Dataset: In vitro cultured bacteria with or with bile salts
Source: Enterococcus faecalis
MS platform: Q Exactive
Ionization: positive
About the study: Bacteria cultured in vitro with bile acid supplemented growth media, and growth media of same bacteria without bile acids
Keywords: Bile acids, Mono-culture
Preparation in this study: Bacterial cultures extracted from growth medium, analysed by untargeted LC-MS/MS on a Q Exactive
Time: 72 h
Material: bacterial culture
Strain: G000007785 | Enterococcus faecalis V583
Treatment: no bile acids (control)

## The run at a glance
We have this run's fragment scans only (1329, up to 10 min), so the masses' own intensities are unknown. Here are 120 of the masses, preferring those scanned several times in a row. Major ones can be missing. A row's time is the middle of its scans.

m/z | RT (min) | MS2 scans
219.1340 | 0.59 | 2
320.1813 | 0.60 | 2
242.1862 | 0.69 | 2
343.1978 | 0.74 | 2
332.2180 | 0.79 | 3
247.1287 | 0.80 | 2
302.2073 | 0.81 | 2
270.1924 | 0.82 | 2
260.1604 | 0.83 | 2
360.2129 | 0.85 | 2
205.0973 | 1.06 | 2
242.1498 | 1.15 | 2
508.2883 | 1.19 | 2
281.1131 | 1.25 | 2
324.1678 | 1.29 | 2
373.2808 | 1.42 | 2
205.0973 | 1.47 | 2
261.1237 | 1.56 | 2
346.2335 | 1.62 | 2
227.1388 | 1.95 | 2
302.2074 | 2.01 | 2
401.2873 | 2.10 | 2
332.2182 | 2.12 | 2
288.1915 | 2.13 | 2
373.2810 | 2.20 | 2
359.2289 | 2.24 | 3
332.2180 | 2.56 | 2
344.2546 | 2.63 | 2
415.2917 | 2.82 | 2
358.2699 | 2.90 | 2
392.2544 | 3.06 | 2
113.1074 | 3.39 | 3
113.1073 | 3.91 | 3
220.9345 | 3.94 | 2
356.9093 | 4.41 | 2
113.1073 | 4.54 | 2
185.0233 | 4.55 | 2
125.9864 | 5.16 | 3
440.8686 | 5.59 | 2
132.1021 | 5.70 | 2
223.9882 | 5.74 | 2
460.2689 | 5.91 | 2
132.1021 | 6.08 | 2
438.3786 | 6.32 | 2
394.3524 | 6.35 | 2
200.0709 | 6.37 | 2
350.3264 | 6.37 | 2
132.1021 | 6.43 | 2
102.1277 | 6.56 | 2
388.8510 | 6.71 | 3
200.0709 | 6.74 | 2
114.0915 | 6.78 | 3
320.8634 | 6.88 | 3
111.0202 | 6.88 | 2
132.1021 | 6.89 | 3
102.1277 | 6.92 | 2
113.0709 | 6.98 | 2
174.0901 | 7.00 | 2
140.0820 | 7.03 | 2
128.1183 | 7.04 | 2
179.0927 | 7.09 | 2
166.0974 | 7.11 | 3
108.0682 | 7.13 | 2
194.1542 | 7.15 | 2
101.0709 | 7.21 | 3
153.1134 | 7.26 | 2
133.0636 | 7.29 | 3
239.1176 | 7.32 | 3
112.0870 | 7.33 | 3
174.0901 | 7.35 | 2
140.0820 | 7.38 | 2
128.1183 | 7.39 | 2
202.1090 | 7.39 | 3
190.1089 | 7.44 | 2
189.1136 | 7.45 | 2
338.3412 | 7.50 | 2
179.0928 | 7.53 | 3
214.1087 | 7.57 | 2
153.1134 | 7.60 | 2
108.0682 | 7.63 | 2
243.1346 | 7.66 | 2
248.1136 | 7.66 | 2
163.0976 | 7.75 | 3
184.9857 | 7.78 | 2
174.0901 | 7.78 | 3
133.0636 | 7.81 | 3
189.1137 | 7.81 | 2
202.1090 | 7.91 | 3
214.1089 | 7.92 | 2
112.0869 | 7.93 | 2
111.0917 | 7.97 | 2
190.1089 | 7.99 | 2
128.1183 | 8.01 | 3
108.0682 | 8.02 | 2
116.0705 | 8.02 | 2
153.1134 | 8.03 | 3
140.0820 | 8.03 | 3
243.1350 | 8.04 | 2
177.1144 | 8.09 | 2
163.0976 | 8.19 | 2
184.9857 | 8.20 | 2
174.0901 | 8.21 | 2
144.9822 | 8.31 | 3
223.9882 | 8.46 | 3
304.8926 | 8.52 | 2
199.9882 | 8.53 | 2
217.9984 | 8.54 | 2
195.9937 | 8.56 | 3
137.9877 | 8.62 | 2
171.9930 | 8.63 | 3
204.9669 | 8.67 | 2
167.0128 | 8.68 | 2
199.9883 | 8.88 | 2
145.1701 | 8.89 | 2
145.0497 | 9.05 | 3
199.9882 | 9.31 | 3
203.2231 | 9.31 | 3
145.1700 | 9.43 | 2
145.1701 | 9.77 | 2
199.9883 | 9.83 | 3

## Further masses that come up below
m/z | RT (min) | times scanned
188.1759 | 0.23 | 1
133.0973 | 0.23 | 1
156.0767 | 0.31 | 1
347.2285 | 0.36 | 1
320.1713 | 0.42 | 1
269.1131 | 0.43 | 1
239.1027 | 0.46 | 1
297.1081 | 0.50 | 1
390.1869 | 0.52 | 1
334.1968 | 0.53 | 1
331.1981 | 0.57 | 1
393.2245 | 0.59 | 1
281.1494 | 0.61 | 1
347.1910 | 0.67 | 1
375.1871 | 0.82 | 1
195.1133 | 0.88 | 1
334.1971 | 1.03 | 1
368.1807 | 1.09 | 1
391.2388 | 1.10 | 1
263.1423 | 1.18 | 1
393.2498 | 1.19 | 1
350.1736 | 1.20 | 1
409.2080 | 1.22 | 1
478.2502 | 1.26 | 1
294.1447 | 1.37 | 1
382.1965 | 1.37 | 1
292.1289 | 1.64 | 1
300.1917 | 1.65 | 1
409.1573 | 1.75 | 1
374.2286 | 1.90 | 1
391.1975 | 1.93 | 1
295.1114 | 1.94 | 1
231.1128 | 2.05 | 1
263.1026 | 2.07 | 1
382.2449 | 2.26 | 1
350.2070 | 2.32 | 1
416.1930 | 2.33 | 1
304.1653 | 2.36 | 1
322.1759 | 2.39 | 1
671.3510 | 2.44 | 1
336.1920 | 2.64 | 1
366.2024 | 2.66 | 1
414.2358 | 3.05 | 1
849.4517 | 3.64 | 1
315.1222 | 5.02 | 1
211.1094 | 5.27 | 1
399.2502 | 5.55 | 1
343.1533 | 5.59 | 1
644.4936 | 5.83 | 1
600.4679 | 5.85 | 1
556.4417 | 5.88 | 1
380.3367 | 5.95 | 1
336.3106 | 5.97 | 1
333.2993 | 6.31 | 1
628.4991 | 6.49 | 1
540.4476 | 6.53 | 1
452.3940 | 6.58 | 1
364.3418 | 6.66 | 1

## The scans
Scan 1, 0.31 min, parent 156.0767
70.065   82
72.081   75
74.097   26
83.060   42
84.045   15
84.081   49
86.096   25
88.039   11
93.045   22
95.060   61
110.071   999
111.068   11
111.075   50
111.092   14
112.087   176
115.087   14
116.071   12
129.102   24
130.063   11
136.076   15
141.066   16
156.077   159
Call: Peaks explained: 112.087 C5H10N3+, 110.071 C5H8N3+, 95.060 C5H7N2+, 83.060 C4H7N2+, 70.065 C4H8N+. Tentative: histidine (C6H9N3O2, [M+H]+), NC(Cc1c[nH]cn1)C(=O)O, or a close isomer.

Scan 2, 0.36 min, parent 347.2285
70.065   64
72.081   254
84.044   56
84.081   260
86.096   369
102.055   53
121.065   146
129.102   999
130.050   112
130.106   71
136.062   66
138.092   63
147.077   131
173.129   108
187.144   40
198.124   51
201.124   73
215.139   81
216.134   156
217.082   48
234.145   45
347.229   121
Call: Fragment formulas: 129.102 C6H13N2O+, 86.096 C5H12N+, 84.081 C5H10N+, 72.081 C4H10N+. [M+H]+ of C15H30N4O5; a weak lead is Lys-Ile-Ser, CCC(C)C(NC(=O)C(N)CCCCN)C(=O)NC(CO)C(=O)O or something close to it. (p = 0.51) Likely class: Polypeptides.

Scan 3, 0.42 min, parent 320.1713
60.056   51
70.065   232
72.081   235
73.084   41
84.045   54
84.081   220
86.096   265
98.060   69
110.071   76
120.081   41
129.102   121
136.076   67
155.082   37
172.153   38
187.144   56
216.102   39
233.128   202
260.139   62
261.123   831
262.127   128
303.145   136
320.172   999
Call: Mass differences fit NH3 to 303.145. Fragments: 261.123 C14H17N2O3+, 233.128 C13H17N2O2+, 86.096 C5H12N+, 84.081 C5H10N+, 72.081 C4H10N+, 70.065 C4H8N+. [M+H]+ of C15H21N5O3; probably N=C(N)NCCCC1NC(=O)C(Cc2ccc(O)cc2)NC1=O or a near isomer. (p = 0.71)

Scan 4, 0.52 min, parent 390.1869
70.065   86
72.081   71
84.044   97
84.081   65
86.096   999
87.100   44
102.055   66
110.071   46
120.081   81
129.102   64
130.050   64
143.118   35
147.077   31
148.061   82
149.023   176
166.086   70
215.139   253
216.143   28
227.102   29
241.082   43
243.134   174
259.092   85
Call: Fragment formulas: 215.139 C10H19N2O3+, 86.096 C5H12N+. [M+H]+ of C16H27N3O8; a weak lead is Leu-Glu-Glu, CC(C)CC(N)C(=O)NC(CCC(=O)O)C(=O)NC(CCC(=O)O)C(=O)O or something close to it. (p = 0.52). Likely class: Polypeptides.
Chance of each structure for C16H27N3O8 [M+H]+: 0.40 Leu-Glu-Glu, CC(C)CC(N)C(=O)NC(CCC(=O)O)C(=O)NC(CCC(=O)O)C(=O)O; 0.06 Ile-Glu-Glu, CCC(C)C(N)C(=O)NC(CCC(=O)O)C(=O)NC(CCC(=O)O)C(=O)O; 0.54 not listed

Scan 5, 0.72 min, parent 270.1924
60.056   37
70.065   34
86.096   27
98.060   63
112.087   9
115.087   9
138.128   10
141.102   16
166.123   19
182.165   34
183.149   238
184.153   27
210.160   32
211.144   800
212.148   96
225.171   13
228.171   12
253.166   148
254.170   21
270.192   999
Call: Mass differences fit NH3 to 253.166. Assigned ions: 253.166 C12H21N4O2+, 211.144 C11H19N2O2+, 183.149 C10H19N2O+, 98.060 C5H8NO+. [M+H]+ of C12H23N5O2; a weak lead is cyclo(L-Leu-Arg), CC(C)CC1NC(=O)C(CCCNC(=N)N)NC1=O or something close to it. (p = 0.51).
Chance of each structure for C12H23N5O2 [M+H]+: 0.36 cyclo(L-Leu-Arg), CC(C)CC1NC(=O)C(CCCNC(=N)N)NC1=O; 0.08 CCC(C)C1NC(=O)C(CCCNC(=N)N)NC1=O (in silico); 0.56 not listed

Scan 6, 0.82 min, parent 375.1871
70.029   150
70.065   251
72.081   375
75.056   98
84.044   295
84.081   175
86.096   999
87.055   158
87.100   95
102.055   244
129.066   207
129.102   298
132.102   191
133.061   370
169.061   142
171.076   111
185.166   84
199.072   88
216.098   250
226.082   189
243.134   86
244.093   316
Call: Peaks explained: 133.061 C4H9N2O3+, 86.096 C5H12N+, 72.081 C4H10N+. [M+H]+ of C15H26N4O7; a weak lead is Leu-Asp-Gln, CC(C)CC(N)C(=O)NC(CC(=O)O)C(=O)NC(CCC(N)=O)C(=O)O or something close to it. (p = 0.51)

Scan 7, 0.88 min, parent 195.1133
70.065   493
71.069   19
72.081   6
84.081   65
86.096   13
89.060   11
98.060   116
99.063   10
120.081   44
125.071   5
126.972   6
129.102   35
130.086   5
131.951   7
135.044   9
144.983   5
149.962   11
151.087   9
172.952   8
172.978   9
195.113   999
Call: Fragments: 98.060 C5H8NO+, 70.065 C4H8N+. [M+H]+ of C10H14N2O2; a weak lead is O=C1C2CCCN2C(=O)C2CCCN12 or something close to it. (p = 0.63)

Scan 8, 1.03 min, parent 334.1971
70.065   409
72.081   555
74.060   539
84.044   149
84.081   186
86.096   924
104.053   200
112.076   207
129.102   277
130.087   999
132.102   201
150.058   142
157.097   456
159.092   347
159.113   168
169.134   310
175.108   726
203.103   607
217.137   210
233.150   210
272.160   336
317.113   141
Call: Peaks explained: 203.103 C8H15N2O4+, 175.108 C7H15N2O3+, 130.087 C6H12NO2+, 86.096 C5H12N+. [M+H]+ of C14H27N3O6; a weak lead is Thr-Thr-Leu, CC(C)CC(NC(=O)C(NC(=O)C(N)C(C)O)C(C)O)C(=O)O or something close to it. (p = 0.51).
Chance of each structure for C14H27N3O6 [M+H]+: 0.15 Thr-Thr-Leu, CC(C)CC(NC(=O)C(NC(=O)C(N)C(C)O)C(C)O)C(=O)O; 0.11 Thr-Thr-Ile, CCC(C)C(NC(=O)C(NC(=O)C(N)C(C)O)C(C)O)C(=O)O; 0.74 not listed

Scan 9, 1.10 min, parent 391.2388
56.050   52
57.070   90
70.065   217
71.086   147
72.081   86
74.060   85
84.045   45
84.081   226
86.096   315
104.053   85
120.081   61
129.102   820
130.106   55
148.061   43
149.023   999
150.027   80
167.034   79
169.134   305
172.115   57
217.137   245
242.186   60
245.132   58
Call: [M+H]+ of C17H34N4O4S; a weak lead is Leu-Lys-Met, CSCCC(NC(=O)C(CCCCN)NC(=O)C(N)CC(C)C)C(=O)O or something close to it. (p = 0.51) Likely class: Polypeptides.

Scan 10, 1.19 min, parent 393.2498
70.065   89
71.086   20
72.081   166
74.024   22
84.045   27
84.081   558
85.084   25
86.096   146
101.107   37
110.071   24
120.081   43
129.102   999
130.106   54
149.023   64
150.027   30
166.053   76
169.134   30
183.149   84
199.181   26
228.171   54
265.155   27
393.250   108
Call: Fragment formulas: 129.102 C6H13N2O+, 84.081 C5H10N+. [M+H]+ of C20H32N4O4; a weak lead is Val-Lys-Phe, CC(C)C(N)C(=O)NC(CCCCN)C(=O)NC(Cc1ccccc1)C(=O)O or something close to it. (p = 0.53). Likely class: Polypeptides.
Chance of each structure for C20H32N4O4 [M+H]+: 0.43 Val-Lys-Phe, CC(C)C(N)C(=O)NC(CCCCN)C(=O)NC(Cc1ccccc1)C(=O)O; 0.57 not listed

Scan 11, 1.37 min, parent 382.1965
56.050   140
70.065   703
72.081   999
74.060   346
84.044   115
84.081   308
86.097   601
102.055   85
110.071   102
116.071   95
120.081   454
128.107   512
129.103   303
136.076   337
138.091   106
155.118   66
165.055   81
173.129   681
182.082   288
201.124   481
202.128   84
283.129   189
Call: Fragment formulas: 201.124 C9H17N2O3+, 173.129 C8H17N2O2+, 128.107 C7H14NO+, 86.097 C5H12N+, 72.081 C4H10N+, 70.065 C4H8N+. [M+H]+ of C18H27N3O6; a weak lead is Val-Thr-Tyr, CC(C)C(N)C(=O)NC(C(=O)NC(Cc1ccc(O)cc1)C(=O)O)C(C)O or something close to it. (p = 0.51).
Chance of each structure for C18H27N3O6 [M+H]+: 0.10 Val-Thr-Tyr, CC(C)C(N)C(=O)NC(C(=O)NC(Cc1ccc(O)cc1)C(=O)O)C(C)O; 0.05 Thr-Val-Tyr, CC(C)C(NC(=O)C(N)C(C)O)C(=O)NC(Cc1ccc(O)cc1)C(=O)O; 0.85 not listed

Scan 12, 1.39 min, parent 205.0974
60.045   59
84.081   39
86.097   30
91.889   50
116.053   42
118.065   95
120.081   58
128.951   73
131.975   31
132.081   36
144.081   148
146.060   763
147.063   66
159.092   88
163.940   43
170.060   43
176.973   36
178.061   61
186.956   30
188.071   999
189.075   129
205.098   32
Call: Fragments: 188.071 C11H10NO2+, 146.060 C9H8NO+, 144.081 C10H10N+. Tentative: Tryptophan (C11H12N2O2, [M+H]+), NC(Cc1c[nH]c2ccccc12)C(=O)O, or a close isomer. Could also be O=C(O)CNCc1c[nH]c2ccccc12.

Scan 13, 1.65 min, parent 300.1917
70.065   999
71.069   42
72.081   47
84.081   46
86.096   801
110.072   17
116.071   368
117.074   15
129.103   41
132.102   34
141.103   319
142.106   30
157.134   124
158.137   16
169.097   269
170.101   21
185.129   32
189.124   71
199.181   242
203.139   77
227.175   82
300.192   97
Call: Assigned ions: 86.096 C5H12N+, 70.065 C4H8N+. [M+H]+ of C14H25N3O4; a weak lead is Ala-Pro-Ile, CCC(C)C(NC(=O)C1CCCN1C(=O)C(C)N)C(=O)O or something close to it. (p = 0.51).
Chance of each structure for C14H25N3O4 [M+H]+: 0.10 Ala-Pro-Ile, CCC(C)C(NC(=O)C1CCCN1C(=O)C(C)N)C(=O)O; 0.05 Ala-Pro-Leu, CC(C)CC(NC(=O)C1CCCN1C(=O)C(C)N)C(=O)O; 0.85 not listed

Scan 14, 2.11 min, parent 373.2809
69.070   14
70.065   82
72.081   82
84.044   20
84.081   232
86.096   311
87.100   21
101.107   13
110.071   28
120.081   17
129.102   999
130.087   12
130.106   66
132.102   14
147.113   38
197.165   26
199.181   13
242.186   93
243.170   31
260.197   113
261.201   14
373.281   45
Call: Fragment formulas: 129.102 C6H13N2O+, 86.096 C5H12N+, 84.081 C5H10N+. [M+H]+ of C18H36N4O4; a weak lead is Lys-Ile-Leu, CCC(C)C(NC(=O)C(N)CCCCN)C(=O)NC(CC(C)C)C(=O)O or something close to it. (p = 0.52)

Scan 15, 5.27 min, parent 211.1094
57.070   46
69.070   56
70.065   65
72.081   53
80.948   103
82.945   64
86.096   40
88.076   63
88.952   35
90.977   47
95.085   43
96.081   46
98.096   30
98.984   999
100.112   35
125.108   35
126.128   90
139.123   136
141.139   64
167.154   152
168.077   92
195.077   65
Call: Assigned ions: 98.984 H4O4P+, 95.085 C7H11+, 69.070 C5H9+, 57.070 C4H9+. [M+H]+ of C8H19O4P; a weak lead is Di-n-butyl phosphate, CCCCOP(=O)(O)OCCCC or something close to it. (p = 0.67). Likely class: Organic phosphoric acids and derivatives.
Chance of each structure for C8H19O4P [M+H]+: 0.41 Di-n-butyl phosphate, CCCCOP(=O)(O)OCCCC; 0.08 2-Ethylhexyl dihydrogen phosphate, CCCCC(CC)COP(=O)(O)O; 0.06 Octyl dihydrogen phosphate, CCCCCCCCOP(=O)(O)O; 0.45 not listed

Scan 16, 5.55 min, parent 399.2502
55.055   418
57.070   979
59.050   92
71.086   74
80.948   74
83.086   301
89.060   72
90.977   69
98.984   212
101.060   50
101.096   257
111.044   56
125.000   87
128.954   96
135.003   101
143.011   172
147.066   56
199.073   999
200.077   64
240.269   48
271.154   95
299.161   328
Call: Fragment formulas: 199.073 C6H16O5P+, 57.070 C4H9+, 55.055 C4H7+. [M+H]+ of C18H39O7P: Tri(butoxyethyl)phosphate, CCCCOCCOP(=O)(OCCOCCCC)OCCOCCCC. (p = 0.94). Likely class: Organic phosphoric acids and derivatives.
Chance of each structure for C18H39O7P [M+H]+: 0.94 Tri(butoxyethyl)phosphate, CCCCOCCOP(=O)(OCCOCCCC)OCCOCCCC; 0.06 not listed

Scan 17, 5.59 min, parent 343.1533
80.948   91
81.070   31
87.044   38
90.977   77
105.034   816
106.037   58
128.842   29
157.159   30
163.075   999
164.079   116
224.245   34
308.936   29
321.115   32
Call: Peaks explained: 163.075 C10H11O2+, 105.034 C7H5O+. Tentatively Di(propylene glycol) dibenzoate, CC(COCC(C)OC(=O)c1ccccc1)OC(=O)c1ccccc1 (C20H22O5, [M+H]+). (p = 0.60). Likely class: Benzene and substituted derivatives.
Chance of each structure for C20H22O5 [M+H]+: 0.60 Di(propylene glycol) dibenzoate, CC(COCC(C)OC(=O)c1ccccc1)OC(=O)c1ccccc1; 0.11 2-(2-benzoyloxypropoxy)propyl benzoate, CC(COC(=O)c1ccccc1)OCC(C)OC(=O)c1ccccc1; 0.10 3-(3-benzoyloxypropoxy)propyl benzoate, O=C(OCCCOCCCOC(=O)c1ccccc1)c1ccccc1; 0.09 2-(1-benzoyloxypropan-2-yloxy)propyl benzoate, CC(COC(=O)c1ccccc1)OC(C)COC(=O)c1ccccc1; 0.10 not listed

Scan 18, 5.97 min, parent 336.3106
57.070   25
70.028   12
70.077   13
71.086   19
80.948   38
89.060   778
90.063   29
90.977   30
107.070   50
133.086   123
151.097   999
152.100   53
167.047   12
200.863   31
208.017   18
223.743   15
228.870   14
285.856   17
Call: Fragments: 151.097 C6H15O4+, 107.070 C4H11O3+. [M+NH4]+ of C18H38O4; probably Triethylene Glycol Monododecyl Ether, CCCCCCCCCCCCOCCOCCOCCO or a near isomer. (p = 0.78)

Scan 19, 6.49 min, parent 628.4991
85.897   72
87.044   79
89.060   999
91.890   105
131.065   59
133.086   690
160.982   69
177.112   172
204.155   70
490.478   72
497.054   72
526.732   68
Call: Assigned ions: 177.112 C8H17O4+, 133.086 C6H13O3+, 89.060 C4H9O2+, 87.044 C4H7O2+. [M+NH4]+ of C32H66O10; a weak lead is CCCCCCCCCCCCCCOCCOCCOCCOCCOCCOCCOCCOCCOCCO or something close to it. (p = 0.63) Likely class: Organooxygen compounds.

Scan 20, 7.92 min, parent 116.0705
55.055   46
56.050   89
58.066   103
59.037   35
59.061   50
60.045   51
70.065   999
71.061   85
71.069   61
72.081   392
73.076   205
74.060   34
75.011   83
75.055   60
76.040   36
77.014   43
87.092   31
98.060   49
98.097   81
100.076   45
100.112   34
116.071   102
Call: Mass differences fit CO2 to 72.081, CH2O2 to 70.065. Peaks explained: 72.081 C4H10N+, 70.065 C4H8N+. [M+H]+ of C5H9NO2, probably Proline, O=C(O)C1CCCN1. (p = 0.71).
Chance of each structure for C5H9NO2 [M+H]+: 0.71 Proline, O=C(O)C1CCCN1; 0.05 2-(prop-1-enylamino)acetic acid, CC=CNCC(=O)O; 0.24 not listed

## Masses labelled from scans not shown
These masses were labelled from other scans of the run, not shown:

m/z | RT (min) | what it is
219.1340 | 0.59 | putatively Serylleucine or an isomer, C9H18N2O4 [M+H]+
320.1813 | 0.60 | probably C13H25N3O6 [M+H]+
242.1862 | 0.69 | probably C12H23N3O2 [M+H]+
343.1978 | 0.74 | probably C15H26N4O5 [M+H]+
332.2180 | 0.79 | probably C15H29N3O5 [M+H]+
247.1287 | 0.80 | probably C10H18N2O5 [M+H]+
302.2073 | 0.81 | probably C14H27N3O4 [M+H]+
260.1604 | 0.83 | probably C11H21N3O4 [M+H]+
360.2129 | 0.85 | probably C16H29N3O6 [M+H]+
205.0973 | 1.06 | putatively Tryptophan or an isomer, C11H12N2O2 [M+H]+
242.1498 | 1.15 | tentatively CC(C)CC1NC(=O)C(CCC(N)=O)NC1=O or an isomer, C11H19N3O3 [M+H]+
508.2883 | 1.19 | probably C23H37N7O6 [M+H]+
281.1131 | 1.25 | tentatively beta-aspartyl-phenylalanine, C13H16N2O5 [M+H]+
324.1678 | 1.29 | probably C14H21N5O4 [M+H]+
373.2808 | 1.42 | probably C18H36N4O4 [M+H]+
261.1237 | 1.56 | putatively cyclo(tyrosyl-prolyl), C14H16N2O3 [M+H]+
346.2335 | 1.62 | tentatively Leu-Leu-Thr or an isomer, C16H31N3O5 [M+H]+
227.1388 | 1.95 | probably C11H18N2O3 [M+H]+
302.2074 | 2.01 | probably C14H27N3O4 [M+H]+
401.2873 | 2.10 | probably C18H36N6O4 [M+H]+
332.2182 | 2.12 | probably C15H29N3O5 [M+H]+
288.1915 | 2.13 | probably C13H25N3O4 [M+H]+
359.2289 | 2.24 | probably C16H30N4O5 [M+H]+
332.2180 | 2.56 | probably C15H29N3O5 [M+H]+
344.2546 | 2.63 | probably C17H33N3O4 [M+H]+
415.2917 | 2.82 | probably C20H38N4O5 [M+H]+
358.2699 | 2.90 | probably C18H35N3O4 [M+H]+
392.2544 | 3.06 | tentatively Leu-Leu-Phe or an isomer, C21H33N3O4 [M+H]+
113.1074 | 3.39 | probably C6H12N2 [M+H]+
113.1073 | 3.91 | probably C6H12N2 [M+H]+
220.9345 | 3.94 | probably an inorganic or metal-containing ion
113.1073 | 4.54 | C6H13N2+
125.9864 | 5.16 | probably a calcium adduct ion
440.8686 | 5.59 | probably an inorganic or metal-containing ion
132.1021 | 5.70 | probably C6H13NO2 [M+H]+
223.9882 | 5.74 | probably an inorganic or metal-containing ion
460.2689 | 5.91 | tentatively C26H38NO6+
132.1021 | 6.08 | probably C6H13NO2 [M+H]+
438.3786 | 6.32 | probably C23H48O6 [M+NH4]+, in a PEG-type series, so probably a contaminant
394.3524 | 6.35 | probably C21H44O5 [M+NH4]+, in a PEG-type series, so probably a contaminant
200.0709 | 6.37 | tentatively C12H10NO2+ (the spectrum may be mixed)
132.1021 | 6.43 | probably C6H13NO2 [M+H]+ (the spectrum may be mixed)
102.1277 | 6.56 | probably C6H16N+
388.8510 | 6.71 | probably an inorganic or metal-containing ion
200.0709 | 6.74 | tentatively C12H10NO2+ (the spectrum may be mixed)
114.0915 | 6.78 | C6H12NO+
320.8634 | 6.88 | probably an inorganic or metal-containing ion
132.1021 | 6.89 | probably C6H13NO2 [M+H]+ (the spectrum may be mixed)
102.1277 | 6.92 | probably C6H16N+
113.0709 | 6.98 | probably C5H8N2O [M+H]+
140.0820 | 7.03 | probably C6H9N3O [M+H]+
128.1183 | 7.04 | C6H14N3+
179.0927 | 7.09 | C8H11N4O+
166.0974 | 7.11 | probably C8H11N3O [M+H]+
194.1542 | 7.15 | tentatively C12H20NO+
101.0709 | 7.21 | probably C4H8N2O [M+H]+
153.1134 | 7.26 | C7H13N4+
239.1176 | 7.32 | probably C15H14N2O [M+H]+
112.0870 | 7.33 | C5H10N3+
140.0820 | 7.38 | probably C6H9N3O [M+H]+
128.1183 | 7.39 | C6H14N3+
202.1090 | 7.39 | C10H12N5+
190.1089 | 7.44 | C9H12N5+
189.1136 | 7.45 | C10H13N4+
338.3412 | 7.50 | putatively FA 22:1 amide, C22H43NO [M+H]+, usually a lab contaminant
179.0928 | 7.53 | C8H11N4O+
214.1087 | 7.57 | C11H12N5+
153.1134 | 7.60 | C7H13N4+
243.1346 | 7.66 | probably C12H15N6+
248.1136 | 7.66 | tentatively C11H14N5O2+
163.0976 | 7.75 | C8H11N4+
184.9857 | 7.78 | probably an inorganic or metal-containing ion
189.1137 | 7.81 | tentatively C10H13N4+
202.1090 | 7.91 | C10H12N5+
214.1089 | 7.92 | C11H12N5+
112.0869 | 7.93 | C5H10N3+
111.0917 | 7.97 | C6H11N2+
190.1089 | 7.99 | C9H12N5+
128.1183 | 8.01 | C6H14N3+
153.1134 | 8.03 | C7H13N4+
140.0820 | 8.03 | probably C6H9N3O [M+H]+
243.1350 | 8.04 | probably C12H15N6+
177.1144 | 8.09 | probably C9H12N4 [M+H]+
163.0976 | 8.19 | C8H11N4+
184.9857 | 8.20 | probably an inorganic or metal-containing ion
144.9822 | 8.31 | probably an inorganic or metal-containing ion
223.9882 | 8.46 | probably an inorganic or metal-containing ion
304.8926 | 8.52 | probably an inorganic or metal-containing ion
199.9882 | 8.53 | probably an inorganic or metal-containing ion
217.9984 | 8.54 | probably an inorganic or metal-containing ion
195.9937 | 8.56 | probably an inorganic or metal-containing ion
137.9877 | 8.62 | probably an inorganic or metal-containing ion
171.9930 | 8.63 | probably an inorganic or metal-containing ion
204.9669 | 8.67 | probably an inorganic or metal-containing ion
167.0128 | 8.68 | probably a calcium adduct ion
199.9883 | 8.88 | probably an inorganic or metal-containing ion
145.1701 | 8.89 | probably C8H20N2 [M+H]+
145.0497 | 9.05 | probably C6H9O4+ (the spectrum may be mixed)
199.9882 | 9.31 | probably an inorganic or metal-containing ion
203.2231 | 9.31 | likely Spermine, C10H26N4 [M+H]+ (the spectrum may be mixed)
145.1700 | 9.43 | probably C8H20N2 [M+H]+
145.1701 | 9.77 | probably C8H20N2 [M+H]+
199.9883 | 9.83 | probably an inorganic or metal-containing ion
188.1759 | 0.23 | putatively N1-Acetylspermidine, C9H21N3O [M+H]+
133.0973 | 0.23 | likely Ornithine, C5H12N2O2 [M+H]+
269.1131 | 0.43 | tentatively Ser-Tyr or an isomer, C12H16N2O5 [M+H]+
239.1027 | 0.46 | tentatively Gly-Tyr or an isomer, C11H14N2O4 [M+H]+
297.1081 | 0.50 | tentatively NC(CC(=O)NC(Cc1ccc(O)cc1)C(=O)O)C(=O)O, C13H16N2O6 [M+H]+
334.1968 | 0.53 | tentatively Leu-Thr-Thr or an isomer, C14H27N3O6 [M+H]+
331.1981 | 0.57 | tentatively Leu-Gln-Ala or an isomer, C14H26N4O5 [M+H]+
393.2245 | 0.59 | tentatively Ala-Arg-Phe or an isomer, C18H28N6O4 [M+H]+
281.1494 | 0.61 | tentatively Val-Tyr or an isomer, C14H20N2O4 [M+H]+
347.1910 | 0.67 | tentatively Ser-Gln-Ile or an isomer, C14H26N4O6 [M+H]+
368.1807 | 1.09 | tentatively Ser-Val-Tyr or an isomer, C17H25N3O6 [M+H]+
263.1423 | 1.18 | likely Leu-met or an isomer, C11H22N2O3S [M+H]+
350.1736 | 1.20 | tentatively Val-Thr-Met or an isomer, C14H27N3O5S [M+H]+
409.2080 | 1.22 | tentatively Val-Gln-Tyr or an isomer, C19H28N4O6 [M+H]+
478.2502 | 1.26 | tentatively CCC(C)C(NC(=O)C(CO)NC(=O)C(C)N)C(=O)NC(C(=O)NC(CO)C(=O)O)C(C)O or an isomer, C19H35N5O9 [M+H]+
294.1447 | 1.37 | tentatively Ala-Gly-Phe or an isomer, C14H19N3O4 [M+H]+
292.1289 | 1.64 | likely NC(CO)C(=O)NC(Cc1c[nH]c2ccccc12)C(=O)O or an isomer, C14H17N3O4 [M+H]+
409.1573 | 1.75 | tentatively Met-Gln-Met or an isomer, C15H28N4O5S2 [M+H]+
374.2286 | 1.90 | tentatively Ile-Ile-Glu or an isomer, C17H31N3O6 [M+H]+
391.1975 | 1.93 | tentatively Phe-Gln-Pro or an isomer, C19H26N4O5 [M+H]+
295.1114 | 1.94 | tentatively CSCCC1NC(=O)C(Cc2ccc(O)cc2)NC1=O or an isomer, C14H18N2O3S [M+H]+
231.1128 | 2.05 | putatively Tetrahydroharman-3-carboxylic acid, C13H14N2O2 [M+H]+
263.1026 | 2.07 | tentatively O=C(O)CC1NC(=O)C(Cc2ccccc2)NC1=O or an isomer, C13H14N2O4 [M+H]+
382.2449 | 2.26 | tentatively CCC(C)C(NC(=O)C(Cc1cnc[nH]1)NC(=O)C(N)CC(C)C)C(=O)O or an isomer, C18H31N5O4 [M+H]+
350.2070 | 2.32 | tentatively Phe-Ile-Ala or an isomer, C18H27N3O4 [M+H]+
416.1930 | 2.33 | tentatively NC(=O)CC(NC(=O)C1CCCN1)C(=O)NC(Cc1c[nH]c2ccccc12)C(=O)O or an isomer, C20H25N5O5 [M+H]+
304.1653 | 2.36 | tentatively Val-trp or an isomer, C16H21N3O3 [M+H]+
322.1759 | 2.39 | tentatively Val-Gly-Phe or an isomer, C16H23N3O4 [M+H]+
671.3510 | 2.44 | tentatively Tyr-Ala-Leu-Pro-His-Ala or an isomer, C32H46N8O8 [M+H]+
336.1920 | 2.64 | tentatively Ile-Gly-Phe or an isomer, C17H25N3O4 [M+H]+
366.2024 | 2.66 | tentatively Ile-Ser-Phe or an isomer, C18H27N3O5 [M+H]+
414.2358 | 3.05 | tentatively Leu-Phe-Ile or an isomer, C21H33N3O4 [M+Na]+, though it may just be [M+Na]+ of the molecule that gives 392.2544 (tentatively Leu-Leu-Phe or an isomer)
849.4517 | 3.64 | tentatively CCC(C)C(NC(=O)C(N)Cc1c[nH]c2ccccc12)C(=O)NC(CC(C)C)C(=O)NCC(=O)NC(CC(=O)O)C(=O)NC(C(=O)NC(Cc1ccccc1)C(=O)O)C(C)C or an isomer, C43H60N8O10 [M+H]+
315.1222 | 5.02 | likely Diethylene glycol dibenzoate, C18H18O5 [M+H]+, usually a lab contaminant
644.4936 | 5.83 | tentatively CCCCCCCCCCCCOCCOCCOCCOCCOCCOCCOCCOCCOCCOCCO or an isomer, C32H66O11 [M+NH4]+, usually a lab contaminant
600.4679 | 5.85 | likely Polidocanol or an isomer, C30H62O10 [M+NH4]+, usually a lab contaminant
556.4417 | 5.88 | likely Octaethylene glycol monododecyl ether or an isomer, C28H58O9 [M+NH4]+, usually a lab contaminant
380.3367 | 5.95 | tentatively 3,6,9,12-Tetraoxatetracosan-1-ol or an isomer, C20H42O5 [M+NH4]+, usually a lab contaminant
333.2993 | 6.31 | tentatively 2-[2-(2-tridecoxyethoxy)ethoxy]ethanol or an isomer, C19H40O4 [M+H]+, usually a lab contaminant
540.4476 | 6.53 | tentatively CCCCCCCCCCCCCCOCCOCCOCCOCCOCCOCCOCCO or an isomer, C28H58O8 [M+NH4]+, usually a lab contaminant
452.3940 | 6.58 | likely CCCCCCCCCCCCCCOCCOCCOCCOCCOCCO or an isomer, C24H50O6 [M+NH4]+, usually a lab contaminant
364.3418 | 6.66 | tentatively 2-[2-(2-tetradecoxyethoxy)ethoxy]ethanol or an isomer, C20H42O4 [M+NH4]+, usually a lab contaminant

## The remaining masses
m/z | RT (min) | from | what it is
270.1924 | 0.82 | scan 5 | tentatively cyclo(L-Leu-Arg) or an isomer, C12H23N5O2 [M+H]+
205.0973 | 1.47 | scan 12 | tentatively Tryptophan or an isomer, C11H12N2O2 [M+H]+
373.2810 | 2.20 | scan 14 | tentatively Lys-Ile-Leu or an isomer, C18H36N4O4 [M+H]+
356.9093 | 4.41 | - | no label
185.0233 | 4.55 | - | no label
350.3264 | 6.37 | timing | probably [M+NH4]+ of the molecule that gives 333.2993 (tentatively 2-[2-(2-tridecoxyethoxy)ethoxy]ethanol or an isomer), usually a lab contaminant
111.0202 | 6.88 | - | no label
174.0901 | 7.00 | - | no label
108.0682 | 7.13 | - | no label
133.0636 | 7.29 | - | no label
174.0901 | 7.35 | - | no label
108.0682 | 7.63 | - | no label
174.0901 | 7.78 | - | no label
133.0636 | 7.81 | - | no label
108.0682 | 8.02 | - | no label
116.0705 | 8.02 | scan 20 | likely Proline, C5H9NO2 [M+H]+
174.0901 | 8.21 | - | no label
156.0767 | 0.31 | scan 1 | tentatively histidine or an isomer, C6H9N3O2 [M+H]+
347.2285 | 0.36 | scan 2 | tentatively Lys-Ile-Ser or an isomer, C15H30N4O5 [M+H]+
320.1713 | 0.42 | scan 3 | likely N=C(N)NCCCC1NC(=O)C(Cc2ccc(O)cc2)NC1=O or an isomer, C15H21N5O3 [M+H]+
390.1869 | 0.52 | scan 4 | tentatively Leu-Glu-Glu or an isomer, C16H27N3O8 [M+H]+
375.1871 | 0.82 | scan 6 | tentatively Leu-Asp-Gln or an isomer, C15H26N4O7 [M+H]+
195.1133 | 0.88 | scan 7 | tentatively O=C1C2CCCN2C(=O)C2CCCN12 or an isomer, C10H14N2O2 [M+H]+
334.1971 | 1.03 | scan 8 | tentatively Thr-Thr-Leu or an isomer, C14H27N3O6 [M+H]+
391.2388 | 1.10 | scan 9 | tentatively Leu-Lys-Met or an isomer, C17H34N4O4S [M+H]+
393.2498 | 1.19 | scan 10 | tentatively Val-Lys-Phe or an isomer, C20H32N4O4 [M+H]+
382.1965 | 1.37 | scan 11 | tentatively Val-Thr-Tyr or an isomer, C18H27N3O6 [M+H]+
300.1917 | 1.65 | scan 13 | tentatively Ala-Pro-Ile or an isomer, C14H25N3O4 [M+H]+
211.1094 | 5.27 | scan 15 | tentatively Di-n-butyl phosphate or an isomer, C8H19O4P [M+H]+, usually a lab contaminant
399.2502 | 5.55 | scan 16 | Tri(butoxyethyl)phosphate, C18H39O7P [M+H]+, usually a lab contaminant
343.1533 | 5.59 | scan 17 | tentatively Di(propylene glycol) dibenzoate, C20H22O5 [M+H]+, usually a lab contaminant
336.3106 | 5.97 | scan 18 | likely Triethylene Glycol Monododecyl Ether or an isomer, C18H38O4 [M+NH4]+, usually a lab contaminant
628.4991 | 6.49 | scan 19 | tentatively CCCCCCCCCCCCCCOCCOCCOCCOCCOCCOCCOCCOCCOCCO or an isomer, C32H66O10 [M+NH4]+, usually a lab contaminant

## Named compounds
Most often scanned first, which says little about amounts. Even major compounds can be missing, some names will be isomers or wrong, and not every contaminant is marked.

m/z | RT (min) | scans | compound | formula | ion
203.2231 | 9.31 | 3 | likely Spermine (the spectrum may be mixed) | C10H26N4 | [M+H]+
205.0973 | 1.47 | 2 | tentatively Tryptophan or an isomer | C11H12N2O2 | [M+H]+
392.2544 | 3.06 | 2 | tentatively Leu-Leu-Phe or an isomer | C21H33N3O4 | [M+H]+
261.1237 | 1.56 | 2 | putatively cyclo(tyrosyl-prolyl) | C14H16N2O3 | [M+H]+
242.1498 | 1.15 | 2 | tentatively CC(C)CC1NC(=O)C(CCC(N)=O)NC1=O or an isomer | C11H19N3O3 | [M+H]+
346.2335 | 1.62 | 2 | tentatively Leu-Leu-Thr or an isomer | C16H31N3O5 | [M+H]+
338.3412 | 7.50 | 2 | putatively FA 22:1 amide, usually a lab contaminant | C22H43NO | [M+H]+
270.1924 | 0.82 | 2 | tentatively cyclo(L-Leu-Arg) or an isomer | C12H23N5O2 | [M+H]+
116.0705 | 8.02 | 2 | likely Proline | C5H9NO2 | [M+H]+
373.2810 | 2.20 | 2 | tentatively Lys-Ile-Leu or an isomer | C18H36N4O4 | [M+H]+
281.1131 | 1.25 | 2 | tentatively beta-aspartyl-phenylalanine | C13H16N2O5 | [M+H]+
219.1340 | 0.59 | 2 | putatively Serylleucine or an isomer | C9H18N2O4 | [M+H]+
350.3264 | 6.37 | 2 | tentatively 2-[2-(2-tridecoxyethoxy)ethoxy]ethanol or an isomer, usually a lab contaminant | C19H40O4 | probably [M+NH4]+
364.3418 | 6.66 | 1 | tentatively 2-[2-(2-tetradecoxyethoxy)ethoxy]ethanol or an isomer, usually a lab contaminant | C20H42O4 | [M+NH4]+
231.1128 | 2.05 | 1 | putatively Tetrahydroharman-3-carboxylic acid | C13H14N2O2 | [M+H]+
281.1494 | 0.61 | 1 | tentatively Val-Tyr or an isomer | C14H20N2O4 | [M+H]+
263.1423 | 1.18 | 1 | likely Leu-met or an isomer | C11H22N2O3S | [M+H]+
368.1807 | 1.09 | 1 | tentatively Ser-Val-Tyr or an isomer | C17H25N3O6 | [M+H]+
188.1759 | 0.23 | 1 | putatively N1-Acetylspermidine | C9H21N3O | [M+H]+
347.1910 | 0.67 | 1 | tentatively Ser-Gln-Ile or an isomer | C14H26N4O6 | [M+H]+
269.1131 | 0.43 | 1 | tentatively Ser-Tyr or an isomer | C12H16N2O5 | [M+H]+
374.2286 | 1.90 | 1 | tentatively Ile-Ile-Glu or an isomer | C17H31N3O6 | [M+H]+
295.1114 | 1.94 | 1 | tentatively CSCCC1NC(=O)C(Cc2ccc(O)cc2)NC1=O or an isomer | C14H18N2O3S | [M+H]+
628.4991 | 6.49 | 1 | tentatively CCCCCCCCCCCCCCOCCOCCOCCOCCOCCOCCOCCOCCOCCO or an isomer, usually a lab contaminant | C32H66O10 | [M+NH4]+
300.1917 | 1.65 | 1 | tentatively Ala-Pro-Ile or an isomer | C14H25N3O4 | [M+H]+
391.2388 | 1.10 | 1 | tentatively Leu-Lys-Met or an isomer | C17H34N4O4S | [M+H]+
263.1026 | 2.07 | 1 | tentatively O=C(O)CC1NC(=O)C(Cc2ccccc2)NC1=O or an isomer | C13H14N2O4 | [M+H]+
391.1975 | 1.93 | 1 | tentatively Phe-Gln-Pro or an isomer | C19H26N4O5 | [M+H]+
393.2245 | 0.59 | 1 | tentatively Ala-Arg-Phe or an isomer | C18H28N6O4 | [M+H]+
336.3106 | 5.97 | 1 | likely Triethylene Glycol Monododecyl Ether or an isomer, usually a lab contaminant | C18H38O4 | [M+NH4]+
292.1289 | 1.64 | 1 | likely NC(CO)C(=O)NC(Cc1c[nH]c2ccccc12)C(=O)O or an isomer | C14H17N3O4 | [M+H]+
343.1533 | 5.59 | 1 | tentatively Di(propylene glycol) dibenzoate, usually a lab contaminant | C20H22O5 | [M+H]+
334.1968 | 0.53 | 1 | tentatively Leu-Thr-Thr or an isomer | C14H27N3O6 | [M+H]+
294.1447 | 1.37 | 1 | tentatively Ala-Gly-Phe or an isomer | C14H19N3O4 | [M+H]+
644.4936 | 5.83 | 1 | tentatively CCCCCCCCCCCCOCCOCCOCCOCCOCCOCCOCCOCCOCCOCCO or an isomer, usually a lab contaminant | C32H66O11 | [M+NH4]+
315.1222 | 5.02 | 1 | likely Diethylene glycol dibenzoate, usually a lab contaminant | C18H18O5 | [M+H]+
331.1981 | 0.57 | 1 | tentatively Leu-Gln-Ala or an isomer | C14H26N4O5 | [M+H]+
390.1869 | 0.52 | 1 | tentatively Leu-Glu-Glu or an isomer | C16H27N3O8 | [M+H]+
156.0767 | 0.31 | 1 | tentatively histidine or an isomer | C6H9N3O2 | [M+H]+
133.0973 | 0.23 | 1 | likely Ornithine | C5H12N2O2 | [M+H]+
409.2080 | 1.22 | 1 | tentatively Val-Gln-Tyr or an isomer | C19H28N4O6 | [M+H]+
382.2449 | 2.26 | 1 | tentatively CCC(C)C(NC(=O)C(Cc1cnc[nH]1)NC(=O)C(N)CC(C)C)C(=O)O or an isomer | C18H31N5O4 | [M+H]+
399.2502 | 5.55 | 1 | Tri(butoxyethyl)phosphate, usually a lab contaminant | C18H39O7P | [M+H]+
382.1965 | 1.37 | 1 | tentatively Val-Thr-Tyr or an isomer | C18H27N3O6 | [M+H]+
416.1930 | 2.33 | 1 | tentatively NC(=O)CC(NC(=O)C1CCCN1)C(=O)NC(Cc1c[nH]c2ccccc12)C(=O)O or an isomer | C20H25N5O5 | [M+H]+
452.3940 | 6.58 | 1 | likely CCCCCCCCCCCCCCOCCOCCOCCOCCOCCO or an isomer, usually a lab contaminant | C24H50O6 | [M+NH4]+
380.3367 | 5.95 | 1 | tentatively 3,6,9,12-Tetraoxatetracosan-1-ol or an isomer, usually a lab contaminant | C20H42O5 | [M+NH4]+
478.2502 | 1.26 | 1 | tentatively CCC(C)C(NC(=O)C(CO)NC(=O)C(C)N)C(=O)NC(C(=O)NC(CO)C(=O)O)C(C)O or an isomer | C19H35N5O9 | [M+H]+
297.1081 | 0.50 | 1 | tentatively NC(CC(=O)NC(Cc1ccc(O)cc1)C(=O)O)C(=O)O | C13H16N2O6 | [M+H]+
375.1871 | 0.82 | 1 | tentatively Leu-Asp-Gln or an isomer | C15H26N4O7 | [M+H]+
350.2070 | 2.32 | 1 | tentatively Phe-Ile-Ala or an isomer | C18H27N3O4 | [M+H]+
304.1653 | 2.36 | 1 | tentatively Val-trp or an isomer | C16H21N3O3 | [M+H]+
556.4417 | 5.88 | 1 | likely Octaethylene glycol monododecyl ether or an isomer, usually a lab contaminant | C28H58O9 | [M+NH4]+
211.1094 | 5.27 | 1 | tentatively Di-n-butyl phosphate or an isomer, usually a lab contaminant | C8H19O4P | [M+H]+
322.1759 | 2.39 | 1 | tentatively Val-Gly-Phe or an isomer | C16H23N3O4 | [M+H]+
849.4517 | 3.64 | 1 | tentatively CCC(C)C(NC(=O)C(N)Cc1c[nH]c2ccccc12)C(=O)NC(CC(C)C)C(=O)NCC(=O)NC(CC(=O)O)C(=O)NC(C(=O)NC(Cc1ccccc1)C(=O)O)C(C)C or an isomer | C43H60N8O10 | [M+H]+
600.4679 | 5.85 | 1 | likely Polidocanol or an isomer, usually a lab contaminant | C30H62O10 | [M+NH4]+
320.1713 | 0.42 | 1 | likely N=C(N)NCCCC1NC(=O)C(Cc2ccc(O)cc2)NC1=O or an isomer | C15H21N5O3 | [M+H]+
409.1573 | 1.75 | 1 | tentatively Met-Gln-Met or an isomer | C15H28N4O5S2 | [M+H]+
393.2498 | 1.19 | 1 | tentatively Val-Lys-Phe or an isomer | C20H32N4O4 | [M+H]+
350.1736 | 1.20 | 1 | tentatively Val-Thr-Met or an isomer | C14H27N3O5S | [M+H]+
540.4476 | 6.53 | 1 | tentatively CCCCCCCCCCCCCCOCCOCCOCCOCCOCCOCCOCCO or an isomer, usually a lab contaminant | C28H58O8 | [M+NH4]+
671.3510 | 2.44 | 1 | tentatively Tyr-Ala-Leu-Pro-His-Ala or an isomer | C32H46N8O8 | [M+H]+
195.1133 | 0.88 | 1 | tentatively O=C1C2CCCN2C(=O)C2CCCN12 or an isomer | C10H14N2O2 | [M+H]+
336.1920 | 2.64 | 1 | tentatively Ile-Gly-Phe or an isomer | C17H25N3O4 | [M+H]+
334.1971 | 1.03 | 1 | tentatively Thr-Thr-Leu or an isomer | C14H27N3O6 | [M+H]+
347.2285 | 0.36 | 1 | tentatively Lys-Ile-Ser or an isomer | C15H30N4O5 | [M+H]+
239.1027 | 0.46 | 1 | tentatively Gly-Tyr or an isomer | C11H14N2O4 | [M+H]+
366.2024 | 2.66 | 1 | tentatively Ile-Ser-Phe or an isomer | C18H27N3O5 | [M+H]+